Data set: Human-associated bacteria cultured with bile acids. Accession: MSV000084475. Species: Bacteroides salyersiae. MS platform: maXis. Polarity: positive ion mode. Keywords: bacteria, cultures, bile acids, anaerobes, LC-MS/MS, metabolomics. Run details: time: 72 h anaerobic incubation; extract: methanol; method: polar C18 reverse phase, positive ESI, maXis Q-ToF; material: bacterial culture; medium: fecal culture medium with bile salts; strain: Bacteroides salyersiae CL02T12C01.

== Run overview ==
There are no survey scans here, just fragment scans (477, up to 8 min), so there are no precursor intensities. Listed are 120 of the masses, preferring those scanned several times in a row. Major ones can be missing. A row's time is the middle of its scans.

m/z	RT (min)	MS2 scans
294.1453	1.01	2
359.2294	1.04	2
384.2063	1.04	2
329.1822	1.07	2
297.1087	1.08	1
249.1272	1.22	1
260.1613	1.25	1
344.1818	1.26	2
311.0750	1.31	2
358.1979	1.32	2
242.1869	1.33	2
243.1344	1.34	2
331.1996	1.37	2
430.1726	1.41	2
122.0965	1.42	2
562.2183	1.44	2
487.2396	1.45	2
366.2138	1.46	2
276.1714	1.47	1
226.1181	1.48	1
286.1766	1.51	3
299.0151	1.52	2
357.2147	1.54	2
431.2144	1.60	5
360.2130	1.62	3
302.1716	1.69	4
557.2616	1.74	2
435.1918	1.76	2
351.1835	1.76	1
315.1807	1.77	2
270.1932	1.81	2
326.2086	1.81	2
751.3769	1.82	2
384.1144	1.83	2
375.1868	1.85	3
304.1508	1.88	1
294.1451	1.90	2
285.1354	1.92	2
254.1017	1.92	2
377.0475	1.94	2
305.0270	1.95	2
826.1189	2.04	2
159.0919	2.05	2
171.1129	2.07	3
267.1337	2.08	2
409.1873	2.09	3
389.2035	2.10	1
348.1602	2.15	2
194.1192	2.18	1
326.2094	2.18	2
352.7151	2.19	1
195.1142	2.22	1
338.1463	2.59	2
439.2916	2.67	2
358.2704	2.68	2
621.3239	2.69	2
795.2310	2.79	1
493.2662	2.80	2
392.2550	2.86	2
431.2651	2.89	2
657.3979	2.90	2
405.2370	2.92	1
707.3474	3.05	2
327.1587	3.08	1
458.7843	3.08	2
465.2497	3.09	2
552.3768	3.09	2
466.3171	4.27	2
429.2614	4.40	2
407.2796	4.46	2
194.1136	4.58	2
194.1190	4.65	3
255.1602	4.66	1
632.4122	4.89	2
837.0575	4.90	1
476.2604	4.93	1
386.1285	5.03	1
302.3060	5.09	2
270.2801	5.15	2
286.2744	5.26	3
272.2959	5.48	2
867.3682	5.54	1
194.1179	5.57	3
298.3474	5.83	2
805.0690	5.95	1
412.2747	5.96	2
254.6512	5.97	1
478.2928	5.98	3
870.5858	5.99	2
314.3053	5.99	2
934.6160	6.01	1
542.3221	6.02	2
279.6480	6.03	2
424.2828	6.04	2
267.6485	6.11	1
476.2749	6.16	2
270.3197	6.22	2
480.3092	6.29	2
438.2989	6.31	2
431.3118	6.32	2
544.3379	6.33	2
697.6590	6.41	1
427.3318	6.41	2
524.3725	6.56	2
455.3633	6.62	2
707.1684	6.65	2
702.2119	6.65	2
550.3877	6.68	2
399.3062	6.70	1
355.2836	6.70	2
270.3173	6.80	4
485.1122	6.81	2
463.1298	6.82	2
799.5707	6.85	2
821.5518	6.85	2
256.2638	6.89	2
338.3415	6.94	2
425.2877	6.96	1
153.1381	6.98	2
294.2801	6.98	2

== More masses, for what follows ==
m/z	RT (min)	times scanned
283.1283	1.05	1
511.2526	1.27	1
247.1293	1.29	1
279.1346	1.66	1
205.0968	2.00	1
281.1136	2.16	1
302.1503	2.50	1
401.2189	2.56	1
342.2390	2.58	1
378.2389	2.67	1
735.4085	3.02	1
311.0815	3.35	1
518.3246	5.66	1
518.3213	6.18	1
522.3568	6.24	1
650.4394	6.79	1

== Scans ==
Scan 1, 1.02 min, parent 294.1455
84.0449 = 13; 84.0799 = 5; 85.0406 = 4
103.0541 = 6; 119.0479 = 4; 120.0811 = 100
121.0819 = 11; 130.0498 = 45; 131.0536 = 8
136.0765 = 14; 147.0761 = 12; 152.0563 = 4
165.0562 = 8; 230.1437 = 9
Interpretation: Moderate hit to Phe-Gln, NC(=O)CCC(NC(=O)C(N)Cc1ccccc1)C(=O)O; C14H19N3O4 as [M+H]+. The formula is firmer than the structure. Compound class: Organic acids and derivatives > Carboxylic acids and derivatives.
Peak assignments: 84.0449: C4H6NO+ | 120.0811: C8H10N+ loss of C6H10N2O4 | 130.0498: C5H8NO3+ loss of C9H12N2O | 136.0765: C8H10NO+ loss of C6H10N2O3 | 147.0761: C5H11N2O3+ loss of C9H9NO

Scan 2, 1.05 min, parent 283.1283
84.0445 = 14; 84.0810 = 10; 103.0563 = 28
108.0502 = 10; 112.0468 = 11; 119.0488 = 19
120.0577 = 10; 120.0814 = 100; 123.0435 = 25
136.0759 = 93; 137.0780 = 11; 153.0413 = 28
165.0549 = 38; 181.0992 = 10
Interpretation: Tentatively Thr-Tyr, CC(O)C(N)C(=O)NC(Cc1ccc(O)cc1)C(=O)O or a related isomer (C13H18N2O5, [M+H]+). Class: Carboxylic acids and derivatives.
Candidates for C13H18N2O5 [M+H]+, with the chance of each: Thr-Tyr, CC(O)C(N)C(=O)NC(Cc1ccc(O)cc1)C(=O)O: 40% | other: 60%
Peak assignments: 84.0445: C4H6NO+ loss of C9H13NO4 | 84.0810: C5H10N+ loss of C8H9NO5 | 119.0488: C8H7O+ loss of C5H12N2O4 | 120.0814: C8H10N+ loss of C5H9NO5 | 123.0435: C7H7O2+ loss of C6H12N2O3 | 136.0759: C8H10NO+ loss of C5H9NO4 | 153.0413: C7H7NO3+• | 165.0549: C9H9O3+ loss of C4H10N2O2

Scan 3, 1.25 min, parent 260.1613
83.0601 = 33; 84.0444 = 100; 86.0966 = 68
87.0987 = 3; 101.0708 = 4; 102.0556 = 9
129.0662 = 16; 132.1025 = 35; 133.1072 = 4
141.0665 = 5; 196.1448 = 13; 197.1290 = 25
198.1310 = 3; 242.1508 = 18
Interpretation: Tentatively Gln-Leu, CC(C)CC(NC(=O)C(N)CCC(N)=O)C(=O)O or a related isomer (C11H21N3O4, [M+H]+). Class: Carboxylic acids and derivatives.
Peak assignments: 83.0601: C4H7N2+ loss of C7H15NO4 | 84.0444: C4H6NO+ loss of C7H16N2O3 | 86.0966: C5H12N+ loss of C6H10N2O4 | 102.0556: C4H8NO2+ loss of C7H14N2O2 | 129.0662: C5H9N2O2+ loss of C6H13NO2 | 132.1025: C6H14NO2+ loss of C5H8N2O2 | 141.0665: C6H9N2O2+ loss of C5H13NO2 | 196.1448: C10H18N3O+ loss of CH2O2 + H2O | 197.1290: C10H17N2O2+ loss of CH5NO2 | 242.1508: C11H20N3O3+ loss of H2O

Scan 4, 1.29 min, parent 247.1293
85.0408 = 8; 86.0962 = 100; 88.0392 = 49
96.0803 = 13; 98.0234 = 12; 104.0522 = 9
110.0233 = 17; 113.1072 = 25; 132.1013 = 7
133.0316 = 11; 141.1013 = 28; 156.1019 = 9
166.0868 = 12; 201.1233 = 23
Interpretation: Tentatively aspartylleucine, CC(C)CC(NC(=O)C(N)CC(=O)O)C(=O)O or a related isomer (C10H18N2O5, [M+H]+). Class: Carboxylic acids and derivatives.
Peak assignments: 86.0962: C5H12N+ loss of C5H7NO5 | 88.0392: C3H6NO2+ loss of C7H13NO3 | 96.0803: C6H10N+ loss of C4H9NO5 | 98.0234: C4H4NO2+ loss of C6H15NO3 | 110.0233: C5H4NO2+ | 113.1072: C6H13N2+ loss of C4H6O5 | 132.1013: C6H14NO2+ loss of C4H5NO3 | 141.1013: C7H13N2O+ loss of C3H6O4 | 156.1019: C8H14NO2+ loss of C2H5NO3 | 166.0868: C9H12NO2+ | 201.1233: C9H17N2O3+ loss of CH2O2

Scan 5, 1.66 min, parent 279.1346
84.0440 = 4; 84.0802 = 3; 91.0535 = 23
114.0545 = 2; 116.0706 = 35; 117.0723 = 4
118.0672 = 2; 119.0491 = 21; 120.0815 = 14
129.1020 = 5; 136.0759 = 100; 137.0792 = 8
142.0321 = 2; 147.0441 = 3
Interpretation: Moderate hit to tyrosyl-proline, NC(Cc1ccc(O)cc1)C(=O)N1CCCC1C(=O)O; C14H18N2O4 as [M+H]+. The formula is firmer than the structure. (Organic acids and derivatives > Carboxylic acids and derivatives).
Peak assignments: 84.0440: C4H6NO+ loss of C10H13NO3 | 84.0802: C5H10N+ loss of C9H9NO4 | 91.0535: C7H7+ loss of C7H12N2O4 | 114.0545: C5H8NO2+ loss of C9H11NO2 | 116.0706: C5H10NO2+ loss of C9H9NO2 | 119.0491: C8H7O+ loss of C6H12N2O3 | 120.0815: C8H10N+ loss of C6H9NO4 | 136.0759: C8H10NO+ loss of C6H9NO3 | 147.0441: C9H7O2+ loss of C5H12N2O2

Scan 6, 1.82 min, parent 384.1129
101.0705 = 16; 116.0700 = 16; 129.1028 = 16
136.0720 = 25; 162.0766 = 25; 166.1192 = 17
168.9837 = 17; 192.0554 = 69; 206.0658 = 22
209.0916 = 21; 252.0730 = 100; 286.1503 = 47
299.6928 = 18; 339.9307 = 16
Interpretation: [M+H]+ of C14H17N5O8, probably S-N6-succinyladenosine, O=C(O)CC(Nc1ncnc2c1ncn2C1OC(CO)C(O)C1O)C(=O)O. This scan alone may not settle the call.
Candidates for C14H17N5O8 [M+H]+, with the chance of each: S-N6-succinyladenosine, O=C(O)CC(Nc1ncnc2c1ncn2C1OC(CO)C(O)C1O)C(=O)O: 77% | other: 23%
Peak assignments: 101.0705: C4H9N2O+ | 116.0700: C5H10NO2+ | 129.1028: C6H13N2O+ | 136.0720: C3H10N3O3+ | 206.0658: C7H12NO6+ loss of C7H6N4O2 | 209.0916: C10H13N2O3+ loss of C4H5N3O5 | 252.0730: C9H10N5O4+ (piece *n1cnc2c(NC(CC(=O)O)C(=O)O)ncnc21)

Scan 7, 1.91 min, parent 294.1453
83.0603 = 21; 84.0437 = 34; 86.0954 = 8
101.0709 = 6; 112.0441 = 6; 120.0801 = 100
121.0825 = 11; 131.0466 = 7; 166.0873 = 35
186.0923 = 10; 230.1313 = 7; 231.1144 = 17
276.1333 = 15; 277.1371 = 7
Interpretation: [M+H]+ of C14H19N3O4; probably Gln-Phe, NC(=O)CCC(N)C(=O)NC(Cc1ccccc1)C(=O)O or a near isomer. Class: Carboxylic acids and derivatives.
Peak assignments: 83.0603: C4H7N2+ | 84.0437: C4H6NO+ | 86.0954: C5H12N+ | 101.0709: C4H9N2O+ loss of C10H11NO3 | 120.0801: C8H10N+ loss of C6H10N2O4 | 186.0923: C12H12NO+ loss of C2H8N2O3 | 276.1333: C14H18N3O3+ loss of H2O

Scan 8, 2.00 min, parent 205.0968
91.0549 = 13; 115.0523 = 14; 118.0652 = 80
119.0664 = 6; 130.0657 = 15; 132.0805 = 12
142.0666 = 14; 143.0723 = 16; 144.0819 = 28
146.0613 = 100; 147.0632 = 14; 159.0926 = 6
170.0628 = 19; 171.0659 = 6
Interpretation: Tryptophan, C11H12N2O2, [M+H]+, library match (level 2). SMILES NC(Cc1c[nH]c2ccccc12)C(=O)O. Compound class: Organoheterocyclic compounds / Indoles and derivatives.
Peak assignments: 91.0549: C7H7+ loss of C4H6N2O2 | 118.0652: C8H8N+ (piece *c1c[nH]c2ccccc12) | 130.0657: C9H8N+ indolylmethyl (quinolinium) | 132.0805: C9H10N+ (piece *Cc1c[nH]c2ccccc12) | 143.0723: C10H9N+• | 159.0926: C10H11N2+ tryptophan immonium

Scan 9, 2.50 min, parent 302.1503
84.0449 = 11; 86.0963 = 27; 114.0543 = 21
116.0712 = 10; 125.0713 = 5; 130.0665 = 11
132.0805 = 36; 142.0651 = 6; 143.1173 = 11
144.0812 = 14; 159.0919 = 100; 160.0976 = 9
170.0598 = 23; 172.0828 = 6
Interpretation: [M+H]+ of C16H19N3O3; probably trp-pro, NC(Cc1c[nH]c2ccccc12)C(=O)N1CCCC1C(=O)O or a near isomer. Class: Carboxylic acids and derivatives.
Peak assignments: 84.0449: C4H6NO+ | 86.0963: C5H12N+ | 114.0543: C5H8NO2+ loss of C11H12N2O | 116.0712: C5H10NO2+ loss of C11H10N2O | 125.0713: C6H9N2O+ loss of C10H11NO2 | 132.0805: C9H10N+ loss of C7H10N2O3 | 142.0651: C10H8N+ loss of C6H12N2O3 | 143.1173: C7H15N2O+ loss of C9H5NO2 | 144.0812: C10H10N+ loss of C6H10N2O3 | 159.0919: C10H11N2+ loss of C6H9NO3 | 170.0598: C11H8NO+ loss of C5H12N2O2

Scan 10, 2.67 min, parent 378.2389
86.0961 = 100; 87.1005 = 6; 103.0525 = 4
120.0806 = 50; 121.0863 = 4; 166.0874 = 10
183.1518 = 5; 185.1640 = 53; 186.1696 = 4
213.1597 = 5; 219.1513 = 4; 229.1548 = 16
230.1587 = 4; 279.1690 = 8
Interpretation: Tentatively Ile-Val-Phe, CCC(C)C(N)C(=O)NC(C(=O)NC(Cc1ccccc1)C(=O)O)C(C)C or a related isomer (C20H31N3O4, [M+H]+). Class: Polypeptides.
Candidates for C20H31N3O4 [M+H]+, with the chance of each: Ile-Val-Phe, CCC(C)C(N)C(=O)NC(C(=O)NC(Cc1ccccc1)C(=O)O)C(C)C: 12% | Leu-Val-Phe, CC(C)CC(N)C(=O)NC(C(=O)NC(Cc1ccccc1)C(=O)O)C(C)C: 10% | Val-Leu-Phe, CC(C)CC(NC(=O)C(N)C(C)C)C(=O)NC(Cc1ccccc1)C(=O)O: 7% | Val-Ile-Phe, CCC(C)C(NC(=O)C(N)C(C)C)C(=O)NC(Cc1ccccc1)C(=O)O: 6% | other: 65%
Peak assignments: 86.0961: C5H12N+ | 120.0806: C8H10N+ | 185.1640: C10H21N2O+ loss of C10H11NO3 | 213.1597: C11H21N2O2+ loss of C9H11NO2 | 229.1548: C11H21N2O3+ loss of C9H11NO | 279.1690: C15H23N2O3+ loss of C5H9NO

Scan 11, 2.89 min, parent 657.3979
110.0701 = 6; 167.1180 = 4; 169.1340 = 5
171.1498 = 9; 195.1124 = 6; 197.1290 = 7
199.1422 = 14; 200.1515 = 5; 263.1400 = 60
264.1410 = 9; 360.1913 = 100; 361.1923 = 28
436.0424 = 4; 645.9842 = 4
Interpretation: Tentatively CC(C)C(N)C(=O)NC(C(=O)NC(C(=O)N1CCCC1C(=O)N1CCCC1C(=O)NC(Cc1ccccc1)C(=O)O)C(C)C)C(C)C or a related isomer (C34H52N6O7, [M+H]+). Class: Polypeptides.
Peak assignments: 167.1180: C9H15N2O+ | 169.1340: C9H17N2O+ | 171.1498: C9H19N2O+ | 195.1124: C10H15N2O2+ | 197.1290: C10H17N2O2+ | 200.1515: C8H18N5O+ | 263.1400: C14H19N2O3+ | 360.1913: C19H26N3O4+

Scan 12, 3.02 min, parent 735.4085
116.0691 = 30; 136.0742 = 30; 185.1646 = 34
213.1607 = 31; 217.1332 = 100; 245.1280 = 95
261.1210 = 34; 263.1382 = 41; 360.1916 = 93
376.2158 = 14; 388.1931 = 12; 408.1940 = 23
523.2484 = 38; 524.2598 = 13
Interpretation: Tentatively CC(C)CC(N)C(=O)NC(C(=O)NC(Cc1ccc(O)cc1)C(=O)N1CCCC1C(=O)NC(Cc1ccccc1)C(=O)N1CCCC1C(=O)O)C(C)C or a related isomer (C39H54N6O8, [M+H]+). Class: Polypeptides.
Candidates for C39H54N6O8 [M+H]+, with the chance of each: CC(C)CC(N)C(=O)NC(C(=O)NC(Cc1ccc(O)cc1)C(=O)N1CCCC1C(=O)NC(Cc1ccccc1)C(=O)N1CCCC1C(=O)O)C(C)C: 38% | CCC(C)C(NC(=O)C(N)C(C)C)C(=O)NC(Cc1ccc(O)cc1)C(=O)N1CCCC1C(=O)NC(Cc1ccccc1)C(=O)N1CCCC1C(=O)O (in silico): 3% | other: 59%
Peak assignments: 136.0742: C6H8N4+• | 185.1646: C10H21N2O+ | 213.1607: C11H21N2O2+ | 217.1332: C13H17N2O+ | 245.1280: C14H17N2O2+ | 263.1382: C14H19N2O3+ | 360.1916: C19H26N3O4+ | 376.2158: C24H28N2O2+• | 523.2484: C23H35N6O8+

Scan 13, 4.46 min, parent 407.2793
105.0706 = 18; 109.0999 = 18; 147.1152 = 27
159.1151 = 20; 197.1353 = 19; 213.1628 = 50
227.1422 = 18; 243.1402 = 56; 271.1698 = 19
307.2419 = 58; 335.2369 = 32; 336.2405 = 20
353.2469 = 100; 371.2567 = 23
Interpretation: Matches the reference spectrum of 3-alpha-7-beta-12-keto. Formula C24H38O5, ion [M+H]+, structure CC(CCC(=O)O)C1CCC2C3C(O)CC4CC(O)CCC4(C)C3CC(=O)C12C. (Lipids and lipid-like molecules / Steroids and steroid derivatives).
Peak assignments: 105.0706: C8H9+ | 213.1628: C16H21+ loss of C8H18O5 | 307.2419: C23H31+ | 335.2369: C24H31O+ | 353.2469: C24H33O2+ loss of 3 H2O | 371.2567: C24H35O3+ loss of 2 H2O

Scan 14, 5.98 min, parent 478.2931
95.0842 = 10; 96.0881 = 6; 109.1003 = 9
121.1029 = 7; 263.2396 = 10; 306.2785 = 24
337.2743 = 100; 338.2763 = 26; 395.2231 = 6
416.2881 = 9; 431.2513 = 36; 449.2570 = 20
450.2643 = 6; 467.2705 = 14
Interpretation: Fragments are those of a lysophosphatidylethanolamine. Mass fits LPE 18:2, C23H44NO7P, as [M+H]+.
Peak assignments: 109.1003: C8H13+ | 306.2785: C20H36NO+ loss of C3H9O6P | 337.2743: C21H37O3+ loss of C2H8NO4P

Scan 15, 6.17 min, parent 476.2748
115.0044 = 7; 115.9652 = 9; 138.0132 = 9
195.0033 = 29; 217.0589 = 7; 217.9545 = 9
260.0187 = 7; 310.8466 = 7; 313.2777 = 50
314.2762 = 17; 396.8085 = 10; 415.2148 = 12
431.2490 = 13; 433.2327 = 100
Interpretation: Probably LPE 16:0, C21H44NO7P, as [M+Na]+.
Peak assignments: 195.0033: C3H9NaO6P+ | 217.0589: C7H15NaO4P+ | 433.2327: C19H39NaO7P+ loss of C2H5N

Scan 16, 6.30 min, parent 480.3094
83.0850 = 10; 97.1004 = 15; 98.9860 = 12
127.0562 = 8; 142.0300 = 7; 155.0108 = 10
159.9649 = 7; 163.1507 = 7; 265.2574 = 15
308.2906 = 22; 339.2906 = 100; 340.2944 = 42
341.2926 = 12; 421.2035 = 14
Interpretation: lysophosphatidylethanolamine; LPE 18:1; C23H46NO7P; [M+H]+.
Peak assignments: 83.0850: C6H11+ | 97.1004: C7H13+ | 155.0108: C3H8O5P+ | 339.2906: C21H39O3+ loss of C2H8NO4P

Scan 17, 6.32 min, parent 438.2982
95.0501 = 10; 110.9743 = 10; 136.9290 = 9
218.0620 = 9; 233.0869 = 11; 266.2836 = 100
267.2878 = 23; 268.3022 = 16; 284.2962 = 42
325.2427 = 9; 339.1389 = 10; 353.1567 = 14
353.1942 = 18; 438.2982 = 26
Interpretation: Probably LPE O-16:1, C21H44NO6P, as [M+H]+.
Peak assignments: 95.0501: C6H7O+ | 266.2836: C18H36N+ loss of C3H9O6P | 284.2962: C18H38NO+ loss of C3H7O5P | 438.2982: precursor

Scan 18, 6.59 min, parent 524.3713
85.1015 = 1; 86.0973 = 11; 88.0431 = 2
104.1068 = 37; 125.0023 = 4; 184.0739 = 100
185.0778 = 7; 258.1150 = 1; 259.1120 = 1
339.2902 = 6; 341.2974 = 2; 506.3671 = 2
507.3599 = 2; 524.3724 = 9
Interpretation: LPC 18:0, C26H54NO7P, [M+H]+; lysophosphatidylcholine by its class-specific fragments.
Peak assignments: 86.0973: C5H12N+ | 104.1068: C5H14NO+ | 184.0739: C5H15NO4P+ | 339.2902: C21H39O3+ | 524.3724: precursor

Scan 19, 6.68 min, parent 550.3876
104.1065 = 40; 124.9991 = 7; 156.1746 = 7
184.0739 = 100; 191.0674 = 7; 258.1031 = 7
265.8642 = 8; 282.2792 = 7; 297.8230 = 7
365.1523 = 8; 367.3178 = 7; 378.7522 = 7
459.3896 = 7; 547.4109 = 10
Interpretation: Lipid: LPC 20:1 (C28H56NO7P, [M+H]+).
Peak assignments: 104.1065: C5H14NO+ | 124.9991: C2H6O4P+ | 156.1746: C10H22N+ | 184.0739: C5H15NO4P+ | 282.2792: C18H36NO+

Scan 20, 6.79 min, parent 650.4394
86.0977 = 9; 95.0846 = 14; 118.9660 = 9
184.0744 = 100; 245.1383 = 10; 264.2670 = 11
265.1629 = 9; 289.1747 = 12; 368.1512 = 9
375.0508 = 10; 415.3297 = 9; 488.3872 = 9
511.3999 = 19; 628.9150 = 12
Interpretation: Tentatively the lipid PC 25:1;O (C33H64NO9P, [M+H]+).
Peak assignments: 95.0846: C7H11+ | 184.0744: C5H15NO4P+ | 245.1383: C12H21O5+ | 264.2670: C18H34N+ | 265.1629: C12H25O6+ | 488.3872: C27H55NO4P+ loss of C6H10O5 | 511.3999: C30H55O6+ loss of C3H10NO3P

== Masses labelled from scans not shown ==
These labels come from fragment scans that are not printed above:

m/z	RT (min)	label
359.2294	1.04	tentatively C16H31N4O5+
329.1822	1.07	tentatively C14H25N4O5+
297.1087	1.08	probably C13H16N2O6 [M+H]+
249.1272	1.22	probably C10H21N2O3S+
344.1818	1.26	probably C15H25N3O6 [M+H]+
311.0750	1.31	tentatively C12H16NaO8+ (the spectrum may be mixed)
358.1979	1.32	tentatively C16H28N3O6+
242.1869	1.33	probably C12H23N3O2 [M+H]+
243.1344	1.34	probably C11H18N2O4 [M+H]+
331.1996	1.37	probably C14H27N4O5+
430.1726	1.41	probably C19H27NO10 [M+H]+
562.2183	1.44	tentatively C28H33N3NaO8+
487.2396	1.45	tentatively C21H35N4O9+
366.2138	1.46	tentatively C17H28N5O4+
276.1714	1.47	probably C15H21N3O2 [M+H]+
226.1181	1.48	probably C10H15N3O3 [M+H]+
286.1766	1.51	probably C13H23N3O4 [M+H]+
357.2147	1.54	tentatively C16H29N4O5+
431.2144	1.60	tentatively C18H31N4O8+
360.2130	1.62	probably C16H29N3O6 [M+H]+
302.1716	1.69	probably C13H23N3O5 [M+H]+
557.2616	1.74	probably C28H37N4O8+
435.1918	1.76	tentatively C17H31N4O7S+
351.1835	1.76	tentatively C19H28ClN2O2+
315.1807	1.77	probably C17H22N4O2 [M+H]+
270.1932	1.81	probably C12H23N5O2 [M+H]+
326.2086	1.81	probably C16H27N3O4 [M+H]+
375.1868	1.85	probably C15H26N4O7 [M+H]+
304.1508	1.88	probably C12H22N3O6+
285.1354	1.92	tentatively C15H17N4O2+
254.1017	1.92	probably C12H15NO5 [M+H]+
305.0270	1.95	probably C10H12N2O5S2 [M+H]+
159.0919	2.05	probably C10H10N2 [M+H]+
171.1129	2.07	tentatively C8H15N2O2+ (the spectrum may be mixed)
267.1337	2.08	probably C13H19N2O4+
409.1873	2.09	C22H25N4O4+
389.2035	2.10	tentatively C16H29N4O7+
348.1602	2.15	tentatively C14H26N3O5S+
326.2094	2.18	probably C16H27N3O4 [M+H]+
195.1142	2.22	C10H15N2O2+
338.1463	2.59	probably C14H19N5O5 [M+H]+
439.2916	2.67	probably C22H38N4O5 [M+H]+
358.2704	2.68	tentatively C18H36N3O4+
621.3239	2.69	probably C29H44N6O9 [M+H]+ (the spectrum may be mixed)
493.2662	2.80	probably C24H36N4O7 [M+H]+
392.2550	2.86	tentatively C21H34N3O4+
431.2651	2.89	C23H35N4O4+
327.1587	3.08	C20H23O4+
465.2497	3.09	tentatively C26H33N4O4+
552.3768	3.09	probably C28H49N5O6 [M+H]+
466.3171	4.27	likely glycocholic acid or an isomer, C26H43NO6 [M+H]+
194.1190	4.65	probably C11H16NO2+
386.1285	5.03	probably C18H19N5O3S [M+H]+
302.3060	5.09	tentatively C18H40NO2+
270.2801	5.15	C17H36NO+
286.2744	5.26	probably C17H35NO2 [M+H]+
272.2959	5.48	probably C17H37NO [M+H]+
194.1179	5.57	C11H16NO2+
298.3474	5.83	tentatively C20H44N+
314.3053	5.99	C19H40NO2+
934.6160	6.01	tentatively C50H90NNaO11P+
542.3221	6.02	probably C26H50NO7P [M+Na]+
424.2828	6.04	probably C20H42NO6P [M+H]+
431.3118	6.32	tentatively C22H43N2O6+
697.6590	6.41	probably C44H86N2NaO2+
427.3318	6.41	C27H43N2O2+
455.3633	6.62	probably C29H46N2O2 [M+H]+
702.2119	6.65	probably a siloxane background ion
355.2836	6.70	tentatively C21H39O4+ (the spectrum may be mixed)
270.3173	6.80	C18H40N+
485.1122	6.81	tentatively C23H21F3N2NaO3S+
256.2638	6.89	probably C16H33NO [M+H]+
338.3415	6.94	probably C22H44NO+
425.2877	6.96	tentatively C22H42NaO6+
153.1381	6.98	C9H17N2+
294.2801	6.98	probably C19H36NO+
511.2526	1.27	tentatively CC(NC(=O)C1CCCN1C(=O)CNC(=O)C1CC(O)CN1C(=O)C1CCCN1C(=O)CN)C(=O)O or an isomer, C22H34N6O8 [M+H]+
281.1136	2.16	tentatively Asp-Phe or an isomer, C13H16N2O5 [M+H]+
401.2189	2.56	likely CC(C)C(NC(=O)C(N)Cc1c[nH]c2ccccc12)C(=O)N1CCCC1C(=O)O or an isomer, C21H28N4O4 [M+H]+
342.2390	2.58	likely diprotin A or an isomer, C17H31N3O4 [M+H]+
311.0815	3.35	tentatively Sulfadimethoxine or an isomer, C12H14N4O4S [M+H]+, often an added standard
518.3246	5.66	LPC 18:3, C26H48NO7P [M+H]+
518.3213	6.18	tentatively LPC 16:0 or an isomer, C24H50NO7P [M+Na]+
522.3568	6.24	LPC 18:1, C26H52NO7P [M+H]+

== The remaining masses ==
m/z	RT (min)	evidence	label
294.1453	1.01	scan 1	tentatively Phe-Gln or an isomer, C14H19N3O4 [M+H]+
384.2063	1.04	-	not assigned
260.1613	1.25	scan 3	tentatively Gln-Leu or an isomer, C11H21N3O4 [M+H]+
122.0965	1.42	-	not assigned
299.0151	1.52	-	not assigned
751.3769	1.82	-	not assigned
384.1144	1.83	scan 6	likely S-N6-succinyladenosine, C14H17N5O8 [M+H]+
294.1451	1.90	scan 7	likely Gln-Phe or an isomer, C14H19N3O4 [M+H]+
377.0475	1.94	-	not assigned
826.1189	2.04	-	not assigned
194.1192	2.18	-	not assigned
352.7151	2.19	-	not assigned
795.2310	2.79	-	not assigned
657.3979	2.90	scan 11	tentatively CC(C)C(N)C(=O)NC(C(=O)NC(C(=O)N1CCCC1C(=O)N1CCCC1C(=O)NC(Cc1ccccc1)C(=O)O)C(C)C)C(C)C or an isomer, C34H52N6O7 [M+H]+
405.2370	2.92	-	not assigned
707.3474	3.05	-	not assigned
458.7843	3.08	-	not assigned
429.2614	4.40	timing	probably [M+Na]+ of the molecule that gives 407.2796 (putatively 3-alpha-7-beta-12-keto)
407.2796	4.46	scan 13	putatively 3-alpha-7-beta-12-keto, C24H38O5 [M+H]+
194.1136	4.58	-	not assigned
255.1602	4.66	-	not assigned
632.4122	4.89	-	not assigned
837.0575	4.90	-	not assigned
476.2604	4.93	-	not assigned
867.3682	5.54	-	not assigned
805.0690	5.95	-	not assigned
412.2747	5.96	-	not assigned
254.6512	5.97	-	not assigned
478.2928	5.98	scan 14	LPE 18:2, C23H44NO7P [M+H]+
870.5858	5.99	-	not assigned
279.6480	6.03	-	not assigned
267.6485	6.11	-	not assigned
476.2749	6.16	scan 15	likely LPE 16:0, C21H44NO7P [M+Na]+
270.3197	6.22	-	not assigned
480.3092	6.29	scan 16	LPE 18:1, C23H46NO7P [M+H]+
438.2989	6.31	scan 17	likely LPE O-16:1, C21H44NO6P [M+H]+
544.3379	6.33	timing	probably [M+Na]+ of the molecule that gives 522.3568 (LPC 18:1)
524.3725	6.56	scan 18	LPC 18:0, C26H54NO7P [M+H]+
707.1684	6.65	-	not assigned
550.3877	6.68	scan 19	LPC 20:1, C28H56NO7P [M+H]+
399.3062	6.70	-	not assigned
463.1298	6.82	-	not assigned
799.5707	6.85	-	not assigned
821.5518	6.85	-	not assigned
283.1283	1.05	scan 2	tentatively Thr-Tyr or an isomer, C13H18N2O5 [M+H]+
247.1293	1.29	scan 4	tentatively aspartylleucine or an isomer, C10H18N2O5 [M+H]+
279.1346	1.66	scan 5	tentatively tyrosyl-proline or an isomer, C14H18N2O4 [M+H]+
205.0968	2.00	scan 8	putatively Tryptophan, C11H12N2O2 [M+H]+
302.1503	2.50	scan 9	likely trp-pro or an isomer, C16H19N3O3 [M+H]+
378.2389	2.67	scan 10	tentatively Ile-Val-Phe or an isomer, C20H31N3O4 [M+H]+
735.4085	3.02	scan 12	tentatively CC(C)CC(N)C(=O)NC(C(=O)NC(Cc1ccc(O)cc1)C(=O)N1CCCC1C(=O)NC(Cc1ccccc1)C(=O)N1CCCC1C(=O)O)C(C)C or an isomer, C39H54N6O8 [M+H]+
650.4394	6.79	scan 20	tentatively PC 25:1;O, C33H64NO9P [M+H]+

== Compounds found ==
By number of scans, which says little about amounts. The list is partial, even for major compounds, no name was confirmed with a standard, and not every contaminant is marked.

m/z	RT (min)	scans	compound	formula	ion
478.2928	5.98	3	LPE 18:2	C23H44NO7P	[M+H]+
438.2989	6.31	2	likely LPE O-16:1	C21H44NO6P	[M+H]+
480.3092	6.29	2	LPE 18:1	C23H46NO7P	[M+H]+
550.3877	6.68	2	LPC 20:1	C28H56NO7P	[M+H]+
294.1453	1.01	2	tentatively Phe-Gln or an isomer	C14H19N3O4	[M+H]+
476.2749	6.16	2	likely LPE 16:0	C21H44NO7P	[M+Na]+
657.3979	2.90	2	tentatively CC(C)C(N)C(=O)NC(C(=O)NC(C(=O)N1CCCC1C(=O)N1CCCC1C(=O)NC(Cc1ccccc1)C(=O)O)C(C)C)C(C)C or an isomer	C34H52N6O7	[M+H]+
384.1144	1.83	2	likely S-N6-succinyladenosine	C14H17N5O8	[M+H]+
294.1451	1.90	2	likely Gln-Phe or an isomer	C14H19N3O4	[M+H]+
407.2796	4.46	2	putatively 3-alpha-7-beta-12-keto	C24H38O5	[M+H]+
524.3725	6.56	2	LPC 18:0	C26H54NO7P	[M+H]+
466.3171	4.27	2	likely glycocholic acid or an isomer	C26H43NO6	[M+H]+
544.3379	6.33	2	LPC 18:1	C26H52NO7P	probably [M+Na]+
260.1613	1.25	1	tentatively Gln-Leu or an isomer	C11H21N3O4	[M+H]+
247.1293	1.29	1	tentatively aspartylleucine or an isomer	C10H18N2O5	[M+H]+
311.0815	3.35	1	tentatively Sulfadimethoxine or an isomer, often an added standard	C12H14N4O4S	[M+H]+
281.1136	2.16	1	tentatively Asp-Phe or an isomer	C13H16N2O5	[M+H]+
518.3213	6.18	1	tentatively LPC 16:0 or an isomer	C24H50NO7P	[M+Na]+
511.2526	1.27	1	tentatively CC(NC(=O)C1CCCN1C(=O)CNC(=O)C1CC(O)CN1C(=O)C1CCCN1C(=O)CN)C(=O)O or an isomer	C22H34N6O8	[M+H]+
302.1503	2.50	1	likely trp-pro or an isomer	C16H19N3O3	[M+H]+
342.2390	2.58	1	likely diprotin A or an isomer	C17H31N3O4	[M+H]+
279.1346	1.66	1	tentatively tyrosyl-proline or an isomer	C14H18N2O4	[M+H]+
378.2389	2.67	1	tentatively Ile-Val-Phe or an isomer	C20H31N3O4	[M+H]+
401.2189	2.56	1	likely CC(C)C(NC(=O)C(N)Cc1c[nH]c2ccccc12)C(=O)N1CCCC1C(=O)O or an isomer	C21H28N4O4	[M+H]+
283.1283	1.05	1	tentatively Thr-Tyr or an isomer	C13H18N2O5	[M+H]+
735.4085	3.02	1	tentatively CC(C)CC(N)C(=O)NC(C(=O)NC(Cc1ccc(O)cc1)C(=O)N1CCCC1C(=O)NC(Cc1ccccc1)C(=O)N1CCCC1C(=O)O)C(C)C or an isomer	C39H54N6O8	[M+H]+
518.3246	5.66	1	LPC 18:3	C26H48NO7P	[M+H]+
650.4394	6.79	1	tentatively PC 25:1;O	C33H64NO9P	[M+H]+
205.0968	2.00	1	putatively Tryptophan	C11H12N2O2	[M+H]+